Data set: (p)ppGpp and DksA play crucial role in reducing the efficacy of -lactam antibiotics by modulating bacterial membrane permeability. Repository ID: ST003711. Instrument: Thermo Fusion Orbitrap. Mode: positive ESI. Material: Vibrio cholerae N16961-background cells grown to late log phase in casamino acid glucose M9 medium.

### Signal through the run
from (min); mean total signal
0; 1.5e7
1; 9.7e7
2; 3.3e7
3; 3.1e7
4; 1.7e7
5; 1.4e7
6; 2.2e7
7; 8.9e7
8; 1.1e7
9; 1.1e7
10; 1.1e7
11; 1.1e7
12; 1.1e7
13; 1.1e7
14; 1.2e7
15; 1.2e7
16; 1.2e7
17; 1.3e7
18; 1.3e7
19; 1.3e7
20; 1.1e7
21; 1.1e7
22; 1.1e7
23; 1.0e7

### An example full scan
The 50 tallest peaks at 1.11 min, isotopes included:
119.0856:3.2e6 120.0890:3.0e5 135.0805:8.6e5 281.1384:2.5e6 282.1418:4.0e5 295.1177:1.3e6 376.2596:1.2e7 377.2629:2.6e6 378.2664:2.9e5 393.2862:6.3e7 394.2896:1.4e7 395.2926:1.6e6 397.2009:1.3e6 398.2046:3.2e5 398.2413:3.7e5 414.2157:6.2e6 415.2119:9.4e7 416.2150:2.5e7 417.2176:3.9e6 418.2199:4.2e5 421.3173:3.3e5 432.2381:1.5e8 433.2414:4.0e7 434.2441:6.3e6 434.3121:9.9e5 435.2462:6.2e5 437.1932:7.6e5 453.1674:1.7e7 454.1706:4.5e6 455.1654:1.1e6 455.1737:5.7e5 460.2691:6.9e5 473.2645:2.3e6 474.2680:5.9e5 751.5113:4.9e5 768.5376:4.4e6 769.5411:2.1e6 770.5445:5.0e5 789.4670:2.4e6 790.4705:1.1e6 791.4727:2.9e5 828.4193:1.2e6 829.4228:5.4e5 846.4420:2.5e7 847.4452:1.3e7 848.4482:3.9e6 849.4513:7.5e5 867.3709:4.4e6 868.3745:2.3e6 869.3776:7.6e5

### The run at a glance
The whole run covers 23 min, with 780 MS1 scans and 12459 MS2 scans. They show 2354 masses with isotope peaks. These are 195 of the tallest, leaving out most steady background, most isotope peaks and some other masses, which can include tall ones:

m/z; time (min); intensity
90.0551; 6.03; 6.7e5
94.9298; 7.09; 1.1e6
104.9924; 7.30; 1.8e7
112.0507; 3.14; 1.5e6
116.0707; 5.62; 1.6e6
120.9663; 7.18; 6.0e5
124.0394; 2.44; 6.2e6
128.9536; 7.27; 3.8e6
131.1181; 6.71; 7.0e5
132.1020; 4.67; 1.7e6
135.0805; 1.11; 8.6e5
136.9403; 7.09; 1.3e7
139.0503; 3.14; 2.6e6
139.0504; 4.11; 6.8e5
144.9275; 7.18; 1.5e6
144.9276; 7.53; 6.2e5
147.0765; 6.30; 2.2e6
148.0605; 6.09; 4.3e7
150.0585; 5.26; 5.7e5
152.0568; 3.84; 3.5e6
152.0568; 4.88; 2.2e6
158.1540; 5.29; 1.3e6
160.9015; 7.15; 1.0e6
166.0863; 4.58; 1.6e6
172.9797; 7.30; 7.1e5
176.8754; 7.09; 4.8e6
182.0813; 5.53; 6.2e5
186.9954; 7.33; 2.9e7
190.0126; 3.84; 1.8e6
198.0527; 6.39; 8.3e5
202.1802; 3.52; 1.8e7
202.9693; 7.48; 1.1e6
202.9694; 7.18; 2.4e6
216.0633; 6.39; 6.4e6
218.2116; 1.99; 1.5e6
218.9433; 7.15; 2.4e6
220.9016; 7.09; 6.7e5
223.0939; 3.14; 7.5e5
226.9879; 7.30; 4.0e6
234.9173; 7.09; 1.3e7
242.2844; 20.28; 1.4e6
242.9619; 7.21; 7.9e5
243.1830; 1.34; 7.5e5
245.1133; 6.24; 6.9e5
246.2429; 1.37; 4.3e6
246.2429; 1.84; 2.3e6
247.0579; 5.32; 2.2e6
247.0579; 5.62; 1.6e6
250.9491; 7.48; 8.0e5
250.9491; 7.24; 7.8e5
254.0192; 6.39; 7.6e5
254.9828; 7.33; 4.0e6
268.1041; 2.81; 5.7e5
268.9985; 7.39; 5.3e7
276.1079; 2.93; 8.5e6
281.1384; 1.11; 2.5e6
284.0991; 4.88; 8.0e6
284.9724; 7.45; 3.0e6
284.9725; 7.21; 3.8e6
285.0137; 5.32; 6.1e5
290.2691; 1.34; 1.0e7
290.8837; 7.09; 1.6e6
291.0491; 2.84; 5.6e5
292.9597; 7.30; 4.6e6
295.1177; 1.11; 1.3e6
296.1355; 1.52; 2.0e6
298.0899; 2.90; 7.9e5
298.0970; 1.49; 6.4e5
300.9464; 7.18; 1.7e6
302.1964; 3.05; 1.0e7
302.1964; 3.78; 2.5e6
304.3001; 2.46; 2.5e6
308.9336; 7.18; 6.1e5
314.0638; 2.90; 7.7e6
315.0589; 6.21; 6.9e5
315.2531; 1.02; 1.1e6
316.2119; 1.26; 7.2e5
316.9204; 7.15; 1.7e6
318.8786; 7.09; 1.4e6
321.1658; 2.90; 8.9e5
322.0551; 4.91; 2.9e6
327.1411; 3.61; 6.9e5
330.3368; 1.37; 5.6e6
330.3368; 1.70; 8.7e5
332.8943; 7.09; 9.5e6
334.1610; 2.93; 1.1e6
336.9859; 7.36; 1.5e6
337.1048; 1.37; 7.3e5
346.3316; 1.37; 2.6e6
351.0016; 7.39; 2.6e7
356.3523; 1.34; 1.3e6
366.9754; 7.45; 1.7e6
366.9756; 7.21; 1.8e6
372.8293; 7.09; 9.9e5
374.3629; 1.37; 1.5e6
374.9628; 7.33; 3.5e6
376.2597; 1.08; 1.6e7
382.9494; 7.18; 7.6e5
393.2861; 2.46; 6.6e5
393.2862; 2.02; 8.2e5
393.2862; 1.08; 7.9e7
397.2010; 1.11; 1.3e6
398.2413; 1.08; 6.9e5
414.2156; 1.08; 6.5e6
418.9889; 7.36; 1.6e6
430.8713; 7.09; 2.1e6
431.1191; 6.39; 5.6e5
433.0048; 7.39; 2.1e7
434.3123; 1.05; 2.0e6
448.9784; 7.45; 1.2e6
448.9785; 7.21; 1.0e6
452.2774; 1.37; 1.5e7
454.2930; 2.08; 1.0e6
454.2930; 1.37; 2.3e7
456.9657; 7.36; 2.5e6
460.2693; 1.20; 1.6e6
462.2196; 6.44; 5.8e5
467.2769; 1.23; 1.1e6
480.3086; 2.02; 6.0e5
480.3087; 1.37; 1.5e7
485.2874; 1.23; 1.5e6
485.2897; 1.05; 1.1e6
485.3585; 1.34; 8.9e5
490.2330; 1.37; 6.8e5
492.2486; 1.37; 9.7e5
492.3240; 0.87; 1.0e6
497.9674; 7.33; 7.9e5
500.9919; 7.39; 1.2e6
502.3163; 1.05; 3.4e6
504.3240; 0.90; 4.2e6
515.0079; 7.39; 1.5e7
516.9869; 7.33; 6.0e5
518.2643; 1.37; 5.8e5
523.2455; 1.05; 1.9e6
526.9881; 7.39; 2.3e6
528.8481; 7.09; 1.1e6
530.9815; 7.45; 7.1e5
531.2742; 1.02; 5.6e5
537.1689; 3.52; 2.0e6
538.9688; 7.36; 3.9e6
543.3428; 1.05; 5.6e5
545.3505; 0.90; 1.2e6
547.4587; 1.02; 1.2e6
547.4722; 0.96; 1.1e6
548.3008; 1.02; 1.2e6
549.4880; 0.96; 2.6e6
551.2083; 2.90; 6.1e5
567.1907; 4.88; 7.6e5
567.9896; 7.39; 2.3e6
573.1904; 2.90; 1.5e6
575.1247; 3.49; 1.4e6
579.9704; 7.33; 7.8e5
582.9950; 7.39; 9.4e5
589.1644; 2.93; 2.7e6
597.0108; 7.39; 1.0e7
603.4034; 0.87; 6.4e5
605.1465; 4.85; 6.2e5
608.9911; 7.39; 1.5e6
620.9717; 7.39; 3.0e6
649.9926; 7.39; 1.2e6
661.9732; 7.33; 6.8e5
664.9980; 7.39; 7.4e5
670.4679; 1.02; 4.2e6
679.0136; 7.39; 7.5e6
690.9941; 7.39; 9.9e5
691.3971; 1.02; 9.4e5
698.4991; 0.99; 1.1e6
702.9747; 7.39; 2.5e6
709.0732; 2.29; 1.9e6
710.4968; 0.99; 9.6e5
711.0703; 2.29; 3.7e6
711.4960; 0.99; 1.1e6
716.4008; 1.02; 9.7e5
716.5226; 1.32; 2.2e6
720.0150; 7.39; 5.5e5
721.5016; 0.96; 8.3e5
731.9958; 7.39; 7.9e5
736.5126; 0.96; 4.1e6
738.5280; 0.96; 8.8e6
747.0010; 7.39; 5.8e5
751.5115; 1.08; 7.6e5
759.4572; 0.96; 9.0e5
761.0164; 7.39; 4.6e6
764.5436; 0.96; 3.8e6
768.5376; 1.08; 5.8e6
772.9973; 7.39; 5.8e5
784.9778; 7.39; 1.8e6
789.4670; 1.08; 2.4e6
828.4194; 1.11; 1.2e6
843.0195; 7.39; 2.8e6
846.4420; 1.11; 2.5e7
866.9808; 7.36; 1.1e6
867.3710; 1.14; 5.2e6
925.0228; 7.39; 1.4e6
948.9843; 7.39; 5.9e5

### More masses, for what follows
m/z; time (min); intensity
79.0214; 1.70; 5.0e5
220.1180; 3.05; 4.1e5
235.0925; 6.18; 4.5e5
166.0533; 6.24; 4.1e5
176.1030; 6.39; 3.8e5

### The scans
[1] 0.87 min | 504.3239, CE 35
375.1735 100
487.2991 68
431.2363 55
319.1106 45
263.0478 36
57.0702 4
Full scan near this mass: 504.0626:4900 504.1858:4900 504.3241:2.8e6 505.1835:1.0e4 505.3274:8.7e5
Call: [M+NH4]+ of C29H43O4P; best candidate, uncertain: CC(C)(C)c1cc2c(c(C(C)(C)C)c1)OP(=O)(O)Oc1c(cc(C(C)(C)C)cc1C(C)(C)C)C2.
Annotated peaks:
- m/z 57.0702 C4H9+
- m/z 263.0478 C13H12O4P+
- m/z 319.1106 C17H20O4P+ loss of C12H27N
- m/z 375.1735 C21H28O4P+ loss of C8H19N
- m/z 431.2363 C25H36O4P+ loss of C4H11N
- m/z 487.2991 C29H44O4P+ loss of NH3
Possible structures for C29H43O4P [M+NH4]+ (probability):
- CC(C)(C)c1cc2c(c(C(C)(C)C)c1)OP(=O)(O)Oc1c(cc(C(C)(C)C)cc1C(C)(C)C)C2 (63%)
- not listed (37%)

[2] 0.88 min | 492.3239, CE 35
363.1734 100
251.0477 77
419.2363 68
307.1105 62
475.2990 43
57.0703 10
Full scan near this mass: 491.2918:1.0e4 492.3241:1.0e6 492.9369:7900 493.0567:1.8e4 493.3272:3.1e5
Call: [M+NH4]+ of C28H43O4P; best candidate, uncertain: bis(2,4-ditert-butylphenyl) hydrogen phosphate, CC(C)(C)c1ccc(OP(=O)(O)Oc2ccc(C(C)(C)C)cc2C(C)(C)C)c(C(C)(C)C)c1.
Annotated peaks:
- m/z 57.0703 C4H9+
- m/z 251.0477 C12H12O4P+
- m/z 307.1105 C16H20O4P+ loss of C12H27N
- m/z 363.1734 C20H28O4P+ loss of C8H19N
- m/z 419.2363 C24H36O4P+ loss of C4H11N
- m/z 475.2990 C28H44O4P+ loss of NH3
Possible structures for C28H43O4P [M+NH4]+ (probability):
- bis(2,4-ditert-butylphenyl) hydrogen phosphate, CC(C)(C)c1ccc(OP(=O)(O)Oc2ccc(C(C)(C)C)cc2C(C)(C)C)c(C(C)(C)C)c1 (64%)
- bis(2,6-ditert-butylphenyl) hydrogen phosphate, CC(C)(C)c1cccc(C(C)(C)C)c1OP(=O)(O)Oc1c(C(C)(C)C)cccc1C(C)(C)C (4%)
- bis(3,5-ditert-butylphenyl) hydrogen phosphate, CC(C)(C)c1cc(OP(=O)(O)Oc2cc(C(C)(C)C)cc(C(C)(C)C)c2)cc(C(C)(C)C)c1 (3%)
- not listed (29%)

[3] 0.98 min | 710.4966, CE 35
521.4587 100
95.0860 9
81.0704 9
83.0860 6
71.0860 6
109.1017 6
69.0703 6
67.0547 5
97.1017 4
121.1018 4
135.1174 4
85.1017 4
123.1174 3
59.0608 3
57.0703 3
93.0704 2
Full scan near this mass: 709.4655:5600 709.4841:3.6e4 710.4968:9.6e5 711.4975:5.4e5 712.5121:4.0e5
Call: [M+NH4]+ of PG 30:1, C36H69O10P (rule-based lipid annotation). Only the total of carbons and double bonds is known.
Annotated peaks:
- m/z 67.0547 C5H7+
- m/z 69.0703 C5H9+
- m/z 71.0860 C5H11+
- m/z 81.0704 C6H9+
- m/z 83.0860 C6H11+
- m/z 95.0860 C7H11+
- m/z 97.1017 C7H13+
- m/z 109.1017 C8H13+
- m/z 521.4587 C33H61O4+

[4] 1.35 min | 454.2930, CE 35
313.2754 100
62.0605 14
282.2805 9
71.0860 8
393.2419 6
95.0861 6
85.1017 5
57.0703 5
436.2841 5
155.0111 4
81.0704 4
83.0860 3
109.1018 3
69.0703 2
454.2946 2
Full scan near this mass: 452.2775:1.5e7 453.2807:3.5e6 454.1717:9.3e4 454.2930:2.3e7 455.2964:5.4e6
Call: lysophosphatidylethanolamine; LPE 16:0; C21H44NO7P; [M+H]+.
Annotated peaks:
- m/z 57.0703 C4H9+
- m/z 62.0605 C2H8NO+
- m/z 71.0860 C5H11+
- m/z 85.1017 C6H13+
- m/z 95.0861 C7H11+
- m/z 155.0111 C3H8O5P+
- m/z 282.2805 C18H36NO+ loss of C3H9O6P
- m/z 313.2754 C19H37O3+ loss of C2H8NO4P
- m/z 393.2419 C19H38O6P+ loss of C2H7NO
- m/z 436.2841 C21H43NO6P+ loss of H2O
- m/z 454.2946 C21H45NO7P+ (precursor)

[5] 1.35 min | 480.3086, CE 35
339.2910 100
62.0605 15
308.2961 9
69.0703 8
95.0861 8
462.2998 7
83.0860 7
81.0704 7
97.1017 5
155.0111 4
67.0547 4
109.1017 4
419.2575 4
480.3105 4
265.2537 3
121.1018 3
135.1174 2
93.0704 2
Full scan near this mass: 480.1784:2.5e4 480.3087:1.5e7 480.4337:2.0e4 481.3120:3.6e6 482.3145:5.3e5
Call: Fragments are those of a lysophosphatidylethanolamine. Mass fits LPE 18:1, C23H46NO7P, as [M+H]+.
Annotated peaks:
- m/z 62.0605 C2H8NO+
- m/z 67.0547 C5H7+
- m/z 69.0703 C5H9+
- m/z 81.0704 C6H9+
- m/z 83.0860 C6H11+
- m/z 95.0861 C7H11+
- m/z 97.1017 C7H13+
- m/z 109.1017 C8H13+
- m/z 155.0111 C3H8O5P+
- m/z 308.2961 C20H38NO+ loss of C3H9O6P
- m/z 339.2910 C21H39O3+ loss of C2H8NO4P
- m/z 462.2998 C23H45NO6P+ loss of H2O
- m/z 480.3105 C23H47NO7P+ (precursor)

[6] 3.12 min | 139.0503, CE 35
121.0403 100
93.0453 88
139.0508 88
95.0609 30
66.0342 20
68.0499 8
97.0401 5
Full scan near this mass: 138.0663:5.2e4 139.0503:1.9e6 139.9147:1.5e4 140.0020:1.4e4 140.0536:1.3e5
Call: Neutral formula C6H6N2O2 ([M+H]+); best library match Urocanic acid, SMILES OC(=O)C=Cc1c[nH]cn1.
Annotated peaks:
- m/z 66.0342 C4H4N+ loss of C2H3NO2
- m/z 68.0499 C4H6N+ loss of C2HNO2
- m/z 93.0453 C5H5N2+ loss of CH2O2
- m/z 95.0609 C5H7N2+ loss of CO2
- m/z 97.0401 C4H5N2O+ loss of C2H2O
- m/z 121.0403 C6H5N2O+ loss of H2O
- m/z 139.0508 C6H7N2O2+ (precursor)

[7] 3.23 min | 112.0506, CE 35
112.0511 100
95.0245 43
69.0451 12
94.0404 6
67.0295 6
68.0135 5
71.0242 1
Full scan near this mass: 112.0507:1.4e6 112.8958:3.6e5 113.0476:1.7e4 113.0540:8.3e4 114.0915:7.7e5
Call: [M+H]+, C4H5N3O, N=c1ccnc(O)[nH]1, Cytosine [level 2].
Annotated peaks:
- m/z 67.0295 C3H3N2+ loss of CH3NO
- m/z 68.0135 C3H2NO+ loss of CH4N2
- m/z 69.0451 C3H5N2+ loss of HNCO
- m/z 71.0242 C2H3N2O+ loss of C2H3N
- m/z 94.0404 C4H4N3+ loss of H2O
- m/z 95.0245 C4H3N2O+ loss of NH3
- m/z 112.0511 C4H6N3O+ (precursor)

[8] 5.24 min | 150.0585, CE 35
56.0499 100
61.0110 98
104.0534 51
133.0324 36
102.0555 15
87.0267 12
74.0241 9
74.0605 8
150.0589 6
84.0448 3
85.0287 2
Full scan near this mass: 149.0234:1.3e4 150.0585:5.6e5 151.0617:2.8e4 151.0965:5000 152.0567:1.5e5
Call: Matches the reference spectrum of Methionine. Formula C5H11NO2S, ion [M+H]+, structure S(C)CCC(N)C(=O)O.
Annotated peaks:
- m/z 56.0499 C3H6N+ loss of C2H6O2S
- m/z 61.0110 C2H5S+ loss of C3H7NO2
- m/z 74.0241 C2H4NO2+ loss of C3H8S
- m/z 74.0605 C3H8NO+ loss of C2H4OS
- m/z 84.0448 C4H6NO+
- m/z 85.0287 C4H5O2+
- m/z 87.0267 C4H7S+ loss of CH5NO2
- m/z 102.0555 C4H8NO2+ loss of CH4S
- m/z 104.0534 C4H10NS+ loss of CH2O2
- m/z 133.0324 C5H9O2S+ loss of NH3
- m/z 150.0589 C5H12NO2S+ (precursor)

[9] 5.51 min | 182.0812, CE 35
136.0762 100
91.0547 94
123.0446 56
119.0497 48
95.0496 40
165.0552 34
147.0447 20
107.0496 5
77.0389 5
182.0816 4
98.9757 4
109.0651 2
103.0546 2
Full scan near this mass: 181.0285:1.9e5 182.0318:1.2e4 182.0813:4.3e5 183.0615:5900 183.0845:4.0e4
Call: [M+H]+, C9H11NO3, NC(Cc1ccc(O)cc1)C(=O)O, Tyrosine [level 2] A positional isomer or stereoisomer could give the same spectrum.
Annotated peaks:
- m/z 77.0389 C6H5+ phenyl
- m/z 91.0547 C7H7+ benzyl/tropylium
- m/z 95.0496 C6H7O+ from *c1ccc(O)cc1
- m/z 103.0546 C8H7+ loss of CH5NO3
- m/z 107.0496 C7H7O+ hydroxybenzyl
- m/z 109.0651 C7H9O+ from *Cc1ccc(O)cc1
- m/z 119.0497 C8H7O+ loss of CH5NO2
- m/z 123.0446 C7H7O2+ loss of C2H5NO
- m/z 136.0762 C8H10NO+ tyrosine immonium
- m/z 147.0447 C9H7O2+ loss of H2O + NH3
- m/z 165.0552 C9H9O3+ loss of NH3
- m/z 182.0816 C9H12NO3+ (precursor)

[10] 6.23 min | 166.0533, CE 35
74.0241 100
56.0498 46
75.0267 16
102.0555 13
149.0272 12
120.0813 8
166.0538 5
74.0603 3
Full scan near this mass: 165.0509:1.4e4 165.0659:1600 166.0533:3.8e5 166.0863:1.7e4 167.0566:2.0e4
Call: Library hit: Methionine sulfoxide; C5H11NO3S; [M+H]+; CS(=O)CCC(N)C(=O)O. Regioisomers cannot be ruled out by MS2.
Annotated peaks:
- m/z 56.0498 C3H6N+ loss of C2H6O3S
- m/z 74.0241 C2H4NO2+ loss of C3H8OS
- m/z 74.0603 C3H8NO+ loss of C2H4O2S
- m/z 102.0555 C4H8NO2+ from *CCC(N)C(=O)O
- m/z 149.0272 C5H9O3S+ loss of NH3
- m/z 166.0538 C5H12NO3S+ (precursor)

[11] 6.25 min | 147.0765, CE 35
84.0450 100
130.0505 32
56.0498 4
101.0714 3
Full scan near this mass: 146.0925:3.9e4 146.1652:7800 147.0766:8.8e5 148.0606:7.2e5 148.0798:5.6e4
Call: Glutamine, C5H10N2O3, [M+H]+, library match (level 2). SMILES N=C(O)CCC(N)C(=O)O.
Annotated peaks:
- m/z 56.0498 C3H6N+ loss of C2H5NO3
- m/z 84.0450 C4H6NO+ loss of CH5NO2
- m/z 101.0714 C4H9N2O+ loss of CH2O2
- m/z 130.0505 C5H8NO3+ loss of NH3

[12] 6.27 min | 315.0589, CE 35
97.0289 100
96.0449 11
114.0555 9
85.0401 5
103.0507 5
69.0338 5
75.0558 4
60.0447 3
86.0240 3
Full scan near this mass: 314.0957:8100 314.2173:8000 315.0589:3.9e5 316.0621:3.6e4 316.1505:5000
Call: Likely .gamma.-Glutamyl-L-glutamic Acid, NC(CCC(=O)NC(CCC(=O)O)C(=O)O)C(=O)O (C10H16N2O7, [M+K]+). Another ion of the same compound would help confirm this.
Annotated peaks:
- m/z 69.0338 C4H5O+
- m/z 75.0558 C2H7N2O+
- m/z 85.0401 C3H5N2O+
- m/z 96.0449 C5H6NO+
- m/z 97.0289 C5H5O2+
- m/z 103.0507 C3H7N2O2+
- m/z 114.0555 C5H8NO2+

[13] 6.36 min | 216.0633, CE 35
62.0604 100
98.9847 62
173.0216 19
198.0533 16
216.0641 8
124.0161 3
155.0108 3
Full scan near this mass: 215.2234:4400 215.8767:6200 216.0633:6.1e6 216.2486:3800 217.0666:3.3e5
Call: Likely glycerol-3-phosphoethanolamine, NCCOP(=O)(O)OCC(O)CO (C5H14NO6P, [M+H]+).
Annotated peaks:
- m/z 62.0604 C2H8NO+ loss of C3H7O5P
- m/z 98.9847 H4O4P+ loss of C5H11NO2
- m/z 173.0216 C3H10O6P+ loss of C2H5N
- m/z 198.0533 C5H13NO5P+ loss of H2O
- m/z 216.0641 C5H15NO6P+ (precursor)
Possible structures for C5H14NO6P [M+H]+ (probability):
- glycerol-3-phosphoethanolamine, NCCOP(=O)(O)OCC(O)CO (87%)
- not listed (13%)

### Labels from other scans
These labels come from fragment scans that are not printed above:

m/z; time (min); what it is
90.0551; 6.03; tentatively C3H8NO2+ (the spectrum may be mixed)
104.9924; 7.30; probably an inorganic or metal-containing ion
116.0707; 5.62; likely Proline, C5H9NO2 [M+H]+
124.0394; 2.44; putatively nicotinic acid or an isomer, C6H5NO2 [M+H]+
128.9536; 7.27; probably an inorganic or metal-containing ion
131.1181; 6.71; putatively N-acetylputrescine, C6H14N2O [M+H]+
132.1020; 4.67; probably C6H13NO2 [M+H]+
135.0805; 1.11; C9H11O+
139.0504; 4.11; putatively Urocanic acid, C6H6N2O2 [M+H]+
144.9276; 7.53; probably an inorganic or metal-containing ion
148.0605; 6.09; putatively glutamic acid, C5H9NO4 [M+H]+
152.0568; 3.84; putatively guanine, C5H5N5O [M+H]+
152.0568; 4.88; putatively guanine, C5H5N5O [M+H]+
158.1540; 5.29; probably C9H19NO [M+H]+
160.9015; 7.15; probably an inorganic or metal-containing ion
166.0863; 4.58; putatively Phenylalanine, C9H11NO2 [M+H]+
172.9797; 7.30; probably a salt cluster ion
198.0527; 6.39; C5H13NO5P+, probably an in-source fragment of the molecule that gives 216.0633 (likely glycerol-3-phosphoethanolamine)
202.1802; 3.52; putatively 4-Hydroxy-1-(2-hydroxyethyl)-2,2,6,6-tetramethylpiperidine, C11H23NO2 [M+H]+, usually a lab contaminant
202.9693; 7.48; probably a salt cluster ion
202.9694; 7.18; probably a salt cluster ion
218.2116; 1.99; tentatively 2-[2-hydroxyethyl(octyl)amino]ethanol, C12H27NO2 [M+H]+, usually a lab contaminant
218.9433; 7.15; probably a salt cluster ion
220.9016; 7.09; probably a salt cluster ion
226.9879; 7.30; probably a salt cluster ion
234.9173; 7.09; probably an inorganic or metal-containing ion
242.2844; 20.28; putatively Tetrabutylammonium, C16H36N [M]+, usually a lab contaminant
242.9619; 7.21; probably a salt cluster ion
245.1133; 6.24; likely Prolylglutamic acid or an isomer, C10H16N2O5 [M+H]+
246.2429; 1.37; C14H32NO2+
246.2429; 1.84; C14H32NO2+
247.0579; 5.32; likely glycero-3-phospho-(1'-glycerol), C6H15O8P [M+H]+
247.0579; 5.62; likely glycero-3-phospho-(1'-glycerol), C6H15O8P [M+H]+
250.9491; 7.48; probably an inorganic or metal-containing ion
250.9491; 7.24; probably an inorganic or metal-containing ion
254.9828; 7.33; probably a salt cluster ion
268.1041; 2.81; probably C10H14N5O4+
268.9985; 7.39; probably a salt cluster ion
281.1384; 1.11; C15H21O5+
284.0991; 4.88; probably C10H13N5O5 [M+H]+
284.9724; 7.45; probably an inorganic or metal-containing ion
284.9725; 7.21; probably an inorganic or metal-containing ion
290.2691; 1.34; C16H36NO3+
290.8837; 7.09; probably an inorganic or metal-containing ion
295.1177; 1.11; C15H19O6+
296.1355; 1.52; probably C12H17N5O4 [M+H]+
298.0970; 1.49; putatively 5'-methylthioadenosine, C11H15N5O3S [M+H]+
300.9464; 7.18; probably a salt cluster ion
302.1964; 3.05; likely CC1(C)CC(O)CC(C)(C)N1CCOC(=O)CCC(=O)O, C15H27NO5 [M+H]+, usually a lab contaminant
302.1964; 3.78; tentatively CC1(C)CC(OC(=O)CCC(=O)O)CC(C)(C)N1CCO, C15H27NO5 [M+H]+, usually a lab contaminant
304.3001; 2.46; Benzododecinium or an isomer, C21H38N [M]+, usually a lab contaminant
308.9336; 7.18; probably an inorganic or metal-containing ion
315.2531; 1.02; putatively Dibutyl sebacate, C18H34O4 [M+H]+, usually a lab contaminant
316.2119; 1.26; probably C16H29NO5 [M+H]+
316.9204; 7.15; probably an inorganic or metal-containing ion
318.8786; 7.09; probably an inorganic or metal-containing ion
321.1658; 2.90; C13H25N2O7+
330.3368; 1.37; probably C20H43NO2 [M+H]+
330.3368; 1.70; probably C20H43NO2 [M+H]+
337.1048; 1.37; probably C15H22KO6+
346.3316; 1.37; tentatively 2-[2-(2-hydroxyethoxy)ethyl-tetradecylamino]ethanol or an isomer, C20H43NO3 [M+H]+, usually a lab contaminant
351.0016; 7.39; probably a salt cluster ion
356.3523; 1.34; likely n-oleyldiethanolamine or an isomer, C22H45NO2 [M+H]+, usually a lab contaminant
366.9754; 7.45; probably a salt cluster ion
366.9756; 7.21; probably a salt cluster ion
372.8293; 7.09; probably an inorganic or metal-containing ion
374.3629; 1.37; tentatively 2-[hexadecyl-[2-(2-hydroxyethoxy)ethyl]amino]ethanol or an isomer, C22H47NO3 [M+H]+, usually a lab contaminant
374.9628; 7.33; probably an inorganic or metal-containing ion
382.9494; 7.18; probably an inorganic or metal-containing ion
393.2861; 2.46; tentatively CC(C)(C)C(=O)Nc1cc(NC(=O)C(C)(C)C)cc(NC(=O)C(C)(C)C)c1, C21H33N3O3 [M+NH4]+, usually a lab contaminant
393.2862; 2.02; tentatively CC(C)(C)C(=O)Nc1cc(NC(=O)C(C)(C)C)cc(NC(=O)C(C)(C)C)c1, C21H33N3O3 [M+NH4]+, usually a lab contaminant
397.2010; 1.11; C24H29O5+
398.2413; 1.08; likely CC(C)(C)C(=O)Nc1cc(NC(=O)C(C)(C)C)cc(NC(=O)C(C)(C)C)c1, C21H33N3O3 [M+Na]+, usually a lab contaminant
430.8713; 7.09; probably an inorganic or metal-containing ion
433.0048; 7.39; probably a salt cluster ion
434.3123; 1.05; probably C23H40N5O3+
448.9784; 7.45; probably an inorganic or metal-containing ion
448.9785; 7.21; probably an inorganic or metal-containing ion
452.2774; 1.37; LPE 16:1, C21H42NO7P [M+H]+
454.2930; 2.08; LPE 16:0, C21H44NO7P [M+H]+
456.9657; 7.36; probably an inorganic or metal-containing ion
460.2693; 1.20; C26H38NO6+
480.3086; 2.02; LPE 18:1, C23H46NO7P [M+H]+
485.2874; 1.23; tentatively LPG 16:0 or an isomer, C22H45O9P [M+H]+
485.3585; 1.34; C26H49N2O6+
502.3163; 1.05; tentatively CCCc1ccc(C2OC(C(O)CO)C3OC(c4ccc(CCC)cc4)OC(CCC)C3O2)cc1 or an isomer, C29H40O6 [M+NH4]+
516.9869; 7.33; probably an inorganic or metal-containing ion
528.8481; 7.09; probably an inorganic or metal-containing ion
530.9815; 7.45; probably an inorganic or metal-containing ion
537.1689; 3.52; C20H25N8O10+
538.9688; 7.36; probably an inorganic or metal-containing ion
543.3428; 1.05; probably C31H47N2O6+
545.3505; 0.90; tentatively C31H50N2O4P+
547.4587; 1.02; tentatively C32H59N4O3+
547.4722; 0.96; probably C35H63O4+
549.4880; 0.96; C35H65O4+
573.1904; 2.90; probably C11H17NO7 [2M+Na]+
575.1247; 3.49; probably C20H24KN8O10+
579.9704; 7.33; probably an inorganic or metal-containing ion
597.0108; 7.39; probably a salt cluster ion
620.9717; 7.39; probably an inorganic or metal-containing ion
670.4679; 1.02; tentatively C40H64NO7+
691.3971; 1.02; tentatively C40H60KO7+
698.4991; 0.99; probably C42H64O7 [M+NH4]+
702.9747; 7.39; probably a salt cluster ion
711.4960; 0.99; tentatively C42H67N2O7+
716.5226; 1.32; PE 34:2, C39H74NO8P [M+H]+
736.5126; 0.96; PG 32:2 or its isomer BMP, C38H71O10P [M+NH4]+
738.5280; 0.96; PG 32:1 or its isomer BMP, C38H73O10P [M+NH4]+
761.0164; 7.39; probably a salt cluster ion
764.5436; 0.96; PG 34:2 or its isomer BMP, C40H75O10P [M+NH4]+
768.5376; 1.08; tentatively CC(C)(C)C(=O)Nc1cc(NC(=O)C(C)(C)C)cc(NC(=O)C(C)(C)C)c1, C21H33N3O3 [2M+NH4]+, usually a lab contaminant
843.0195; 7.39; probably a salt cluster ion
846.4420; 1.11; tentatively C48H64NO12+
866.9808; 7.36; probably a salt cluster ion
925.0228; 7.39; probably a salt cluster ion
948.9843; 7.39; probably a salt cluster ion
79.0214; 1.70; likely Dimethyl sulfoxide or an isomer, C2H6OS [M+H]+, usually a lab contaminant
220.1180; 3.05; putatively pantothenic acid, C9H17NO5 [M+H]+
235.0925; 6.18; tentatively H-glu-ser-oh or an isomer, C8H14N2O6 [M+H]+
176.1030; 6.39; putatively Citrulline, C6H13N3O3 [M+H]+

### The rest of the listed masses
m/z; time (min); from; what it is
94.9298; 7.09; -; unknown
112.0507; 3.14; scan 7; putatively Cytosine, C4H5N3O [M+H]+
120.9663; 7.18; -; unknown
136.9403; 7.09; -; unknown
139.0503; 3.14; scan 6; putatively Urocanic acid, C6H6N2O2 [M+H]+
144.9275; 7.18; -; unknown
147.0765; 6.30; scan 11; putatively Glutamine, C5H10N2O3 [M+H]+
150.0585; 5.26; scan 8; putatively Methionine, C5H11NO2S [M+H]+
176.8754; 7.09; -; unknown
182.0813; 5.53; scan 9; putatively Tyrosine, C9H11NO3 [M+H]+
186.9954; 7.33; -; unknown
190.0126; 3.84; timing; probably [M+K]+ of the molecule that gives 152.0568 (putatively guanine)
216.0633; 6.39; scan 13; likely glycerol-3-phosphoethanolamine, C5H14NO6P [M+H]+
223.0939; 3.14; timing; probably [2M+H]+ of the molecule that gives 112.0507 (putatively Cytosine)
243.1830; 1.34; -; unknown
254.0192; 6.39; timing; probably [M+K]+ of the molecule that gives 216.0633 (likely glycerol-3-phosphoethanolamine)
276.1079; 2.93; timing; probably [M+H]+ of the molecule that gives 573.1904 (C11H17NO7)
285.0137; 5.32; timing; probably [M+K]+ of the molecule that gives 247.0579 (likely glycero-3-phospho-(1'-glycerol))
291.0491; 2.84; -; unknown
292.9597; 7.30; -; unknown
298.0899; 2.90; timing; probably [M+Na]+ of the molecule that gives 573.1904 (C11H17NO7)
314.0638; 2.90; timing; probably [M+K]+ of the molecule that gives 573.1904 (C11H17NO7)
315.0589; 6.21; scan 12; likely .gamma.-Glutamyl-L-glutamic Acid, C10H16N2O7 [M+K]+
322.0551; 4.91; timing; probably [M+K]+ of the molecule that gives 284.0991 (C10H13N5O5)
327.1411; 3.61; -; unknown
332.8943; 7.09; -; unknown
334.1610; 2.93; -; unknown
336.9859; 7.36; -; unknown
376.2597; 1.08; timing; probably [M+H]+ of the molecule that gives 398.2413 (C21H33N3O3), usually a lab contaminant
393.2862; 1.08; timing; probably [M+NH4]+ of the molecule that gives 398.2413 (C21H33N3O3), usually a lab contaminant
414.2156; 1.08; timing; probably [M+K]+ of the molecule that gives 398.2413 (C21H33N3O3), usually a lab contaminant
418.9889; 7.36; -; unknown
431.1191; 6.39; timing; probably [2M+H]+ of the molecule that gives 216.0633 (likely glycerol-3-phosphoethanolamine)
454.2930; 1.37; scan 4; LPE 16:0, C21H44NO7P [M+H]+
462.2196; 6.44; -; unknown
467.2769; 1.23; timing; probably [M+H-H2O]+ of the molecule that gives 485.2874 (tentatively LPG 16:0 or an isomer)
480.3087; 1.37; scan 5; LPE 18:1, C23H46NO7P [M+H]+
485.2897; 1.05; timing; probably [M+H]+ of the molecule that gives 502.3163 (C29H40O6)
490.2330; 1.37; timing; probably [M+K]+ of the molecule that gives 452.2774 (LPE 16:1)
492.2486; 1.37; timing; probably [M+K]+ of the molecule that gives 454.2930 (LPE 16:0)
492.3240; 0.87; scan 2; tentatively bis(2,4-ditert-butylphenyl) hydrogen phosphate, C28H43O4P [M+NH4]+, usually a lab contaminant
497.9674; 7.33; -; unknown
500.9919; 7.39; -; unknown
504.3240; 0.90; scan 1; tentatively CC(C)(C)c1cc2c(c(C(C)(C)C)c1)OP(=O)(O)Oc1c(cc(C(C)(C)C)cc1C(C)(C)C)C2, C29H43O4P [M+NH4]+, usually a lab contaminant
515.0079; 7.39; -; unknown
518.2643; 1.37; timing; probably [M+K]+ of the molecule that gives 480.3087 (LPE 18:1)
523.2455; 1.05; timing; probably [M+K]+ of the molecule that gives 502.3163 (C29H40O6)
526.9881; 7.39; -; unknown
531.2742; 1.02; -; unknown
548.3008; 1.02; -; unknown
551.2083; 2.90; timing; probably [2M+H]+ of the molecule that gives 573.1904 (C11H17NO7)
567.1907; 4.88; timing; probably [2M+H]+ of the molecule that gives 284.0991 (C10H13N5O5)
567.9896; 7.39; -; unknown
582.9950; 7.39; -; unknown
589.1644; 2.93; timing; probably [2M+K]+ of the molecule that gives 573.1904 (C11H17NO7)
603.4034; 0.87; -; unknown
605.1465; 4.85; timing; probably [2M+K]+ of the molecule that gives 284.0991 (C10H13N5O5)
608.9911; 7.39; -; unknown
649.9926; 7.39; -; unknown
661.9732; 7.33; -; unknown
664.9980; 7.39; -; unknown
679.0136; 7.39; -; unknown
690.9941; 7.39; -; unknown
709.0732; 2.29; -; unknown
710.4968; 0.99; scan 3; PG 30:1 or its isomer BMP, C36H69O10P [M+NH4]+
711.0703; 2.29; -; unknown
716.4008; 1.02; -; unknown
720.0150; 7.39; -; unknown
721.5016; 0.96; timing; probably [M+H]+ of the molecule that gives 738.5280 (PG 32:1 or its isomer BMP)
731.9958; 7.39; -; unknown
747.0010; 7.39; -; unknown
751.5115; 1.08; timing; probably [2M+H]+ of the molecule that gives 398.2413 (C21H33N3O3), usually a lab contaminant
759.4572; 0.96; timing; probably [M+K]+ of the molecule that gives 738.5280 (PG 32:1 or its isomer BMP)
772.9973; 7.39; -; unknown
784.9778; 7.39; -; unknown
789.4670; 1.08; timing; probably [2M+K]+ of the molecule that gives 398.2413 (C21H33N3O3), usually a lab contaminant
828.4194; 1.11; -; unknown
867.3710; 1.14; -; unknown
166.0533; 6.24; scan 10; putatively Methionine sulfoxide, C5H11NO3S [M+H]+

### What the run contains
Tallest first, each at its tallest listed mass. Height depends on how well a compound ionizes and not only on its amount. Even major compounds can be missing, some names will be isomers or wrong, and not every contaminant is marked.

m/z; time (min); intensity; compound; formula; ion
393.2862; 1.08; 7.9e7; likely CC(C)(C)C(=O)Nc1cc(NC(=O)C(C)(C)C)cc(NC(=O)C(C)(C)C)c1, usually a lab contaminant; C21H33N3O3; probably [M+NH4]+
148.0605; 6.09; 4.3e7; putatively glutamic acid; C5H9NO4; [M+H]+
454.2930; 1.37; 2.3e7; LPE 16:0; C21H44NO7P; [M+H]+
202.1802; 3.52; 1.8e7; putatively 4-Hydroxy-1-(2-hydroxyethyl)-2,2,6,6-tetramethylpiperidine, usually a lab contaminant; C11H23NO2; [M+H]+
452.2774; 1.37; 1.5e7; LPE 16:1; C21H42NO7P; [M+H]+
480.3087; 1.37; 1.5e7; LPE 18:1; C23H46NO7P; [M+H]+
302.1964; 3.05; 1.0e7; likely CC1(C)CC(O)CC(C)(C)N1CCOC(=O)CCC(=O)O, usually a lab contaminant; C15H27NO5; [M+H]+
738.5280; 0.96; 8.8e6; PG 32:1 or its isomer BMP; C38H73O10P; [M+NH4]+
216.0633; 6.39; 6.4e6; likely glycerol-3-phosphoethanolamine; C5H14NO6P; [M+H]+
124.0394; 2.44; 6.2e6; putatively nicotinic acid or an isomer; C6H5NO2; [M+H]+
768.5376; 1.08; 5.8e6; tentatively CC(C)(C)C(=O)Nc1cc(NC(=O)C(C)(C)C)cc(NC(=O)C(C)(C)C)c1, usually a lab contaminant; C21H33N3O3; [2M+NH4]+
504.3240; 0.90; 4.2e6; tentatively CC(C)(C)c1cc2c(c(C(C)(C)C)c1)OP(=O)(O)Oc1c(cc(C(C)(C)C)cc1C(C)(C)C)C2, usually a lab contaminant; C29H43O4P; [M+NH4]+
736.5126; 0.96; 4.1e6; PG 32:2 or its isomer BMP; C38H71O10P; [M+NH4]+
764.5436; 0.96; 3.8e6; PG 34:2 or its isomer BMP; C40H75O10P; [M+NH4]+
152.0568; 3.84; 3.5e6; putatively guanine; C5H5N5O; [M+H]+
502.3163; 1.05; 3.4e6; tentatively CCCc1ccc(C2OC(C(O)CO)C3OC(c4ccc(CCC)cc4)OC(CCC)C3O2)cc1 or an isomer; C29H40O6; [M+NH4]+
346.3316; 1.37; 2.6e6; tentatively 2-[2-(2-hydroxyethoxy)ethyl-tetradecylamino]ethanol or an isomer, usually a lab contaminant; C20H43NO3; [M+H]+
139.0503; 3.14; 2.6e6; putatively Urocanic acid; C6H6N2O2; [M+H]+
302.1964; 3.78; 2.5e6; tentatively CC1(C)CC(OC(=O)CCC(=O)O)CC(C)(C)N1CCO, usually a lab contaminant; C15H27NO5; [M+H]+
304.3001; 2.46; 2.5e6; Benzododecinium or an isomer, usually a lab contaminant; C21H38N; [M]+
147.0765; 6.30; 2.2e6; putatively Glutamine; C5H10N2O3; [M+H]+
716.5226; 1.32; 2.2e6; PE 34:2; C39H74NO8P; [M+H]+
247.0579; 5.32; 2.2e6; likely glycero-3-phospho-(1'-glycerol); C6H15O8P; [M+H]+
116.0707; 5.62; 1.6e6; likely Proline; C5H9NO2; [M+H]+
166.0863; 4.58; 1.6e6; putatively Phenylalanine; C9H11NO2; [M+H]+
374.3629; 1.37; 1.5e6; tentatively 2-[hexadecyl-[2-(2-hydroxyethoxy)ethyl]amino]ethanol or an isomer, usually a lab contaminant; C22H47NO3; [M+H]+
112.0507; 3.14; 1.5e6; putatively Cytosine; C4H5N3O; [M+H]+
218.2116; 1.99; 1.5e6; tentatively 2-[2-hydroxyethyl(octyl)amino]ethanol, usually a lab contaminant; C12H27NO2; [M+H]+
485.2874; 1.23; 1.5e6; tentatively LPG 16:0 or an isomer; C22H45O9P; [M+H]+
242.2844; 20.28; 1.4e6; putatively Tetrabutylammonium, usually a lab contaminant; C16H36N; [M]+
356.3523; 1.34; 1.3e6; likely n-oleyldiethanolamine or an isomer, usually a lab contaminant; C22H45NO2; [M+H]+
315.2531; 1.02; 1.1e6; putatively Dibutyl sebacate, usually a lab contaminant; C18H34O4; [M+H]+
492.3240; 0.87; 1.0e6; tentatively bis(2,4-ditert-butylphenyl) hydrogen phosphate, usually a lab contaminant; C28H43O4P; [M+NH4]+
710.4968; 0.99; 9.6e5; PG 30:1 or its isomer BMP; C36H69O10P; [M+NH4]+
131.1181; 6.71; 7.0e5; putatively N-acetylputrescine; C6H14N2O; [M+H]+
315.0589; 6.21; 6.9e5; likely .gamma.-Glutamyl-L-glutamic Acid; C10H16N2O7; [M+K]+
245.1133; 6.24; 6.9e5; likely Prolylglutamic acid or an isomer; C10H16N2O5; [M+H]+
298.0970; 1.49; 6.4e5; putatively 5'-methylthioadenosine; C11H15N5O3S; [M+H]+
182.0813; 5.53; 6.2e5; putatively Tyrosine; C9H11NO3; [M+H]+
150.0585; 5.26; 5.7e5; putatively Methionine; C5H11NO2S; [M+H]+
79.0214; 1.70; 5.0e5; likely Dimethyl sulfoxide or an isomer, usually a lab contaminant; C2H6OS; [M+H]+
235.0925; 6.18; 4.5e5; tentatively H-glu-ser-oh or an isomer; C8H14N2O6; [M+H]+
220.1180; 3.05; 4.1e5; putatively pantothenic acid; C9H17NO5; [M+H]+
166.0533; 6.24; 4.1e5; putatively Methionine sulfoxide; C5H11NO3S; [M+H]+
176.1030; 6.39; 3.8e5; putatively Citrulline; C6H13N3O3; [M+H]+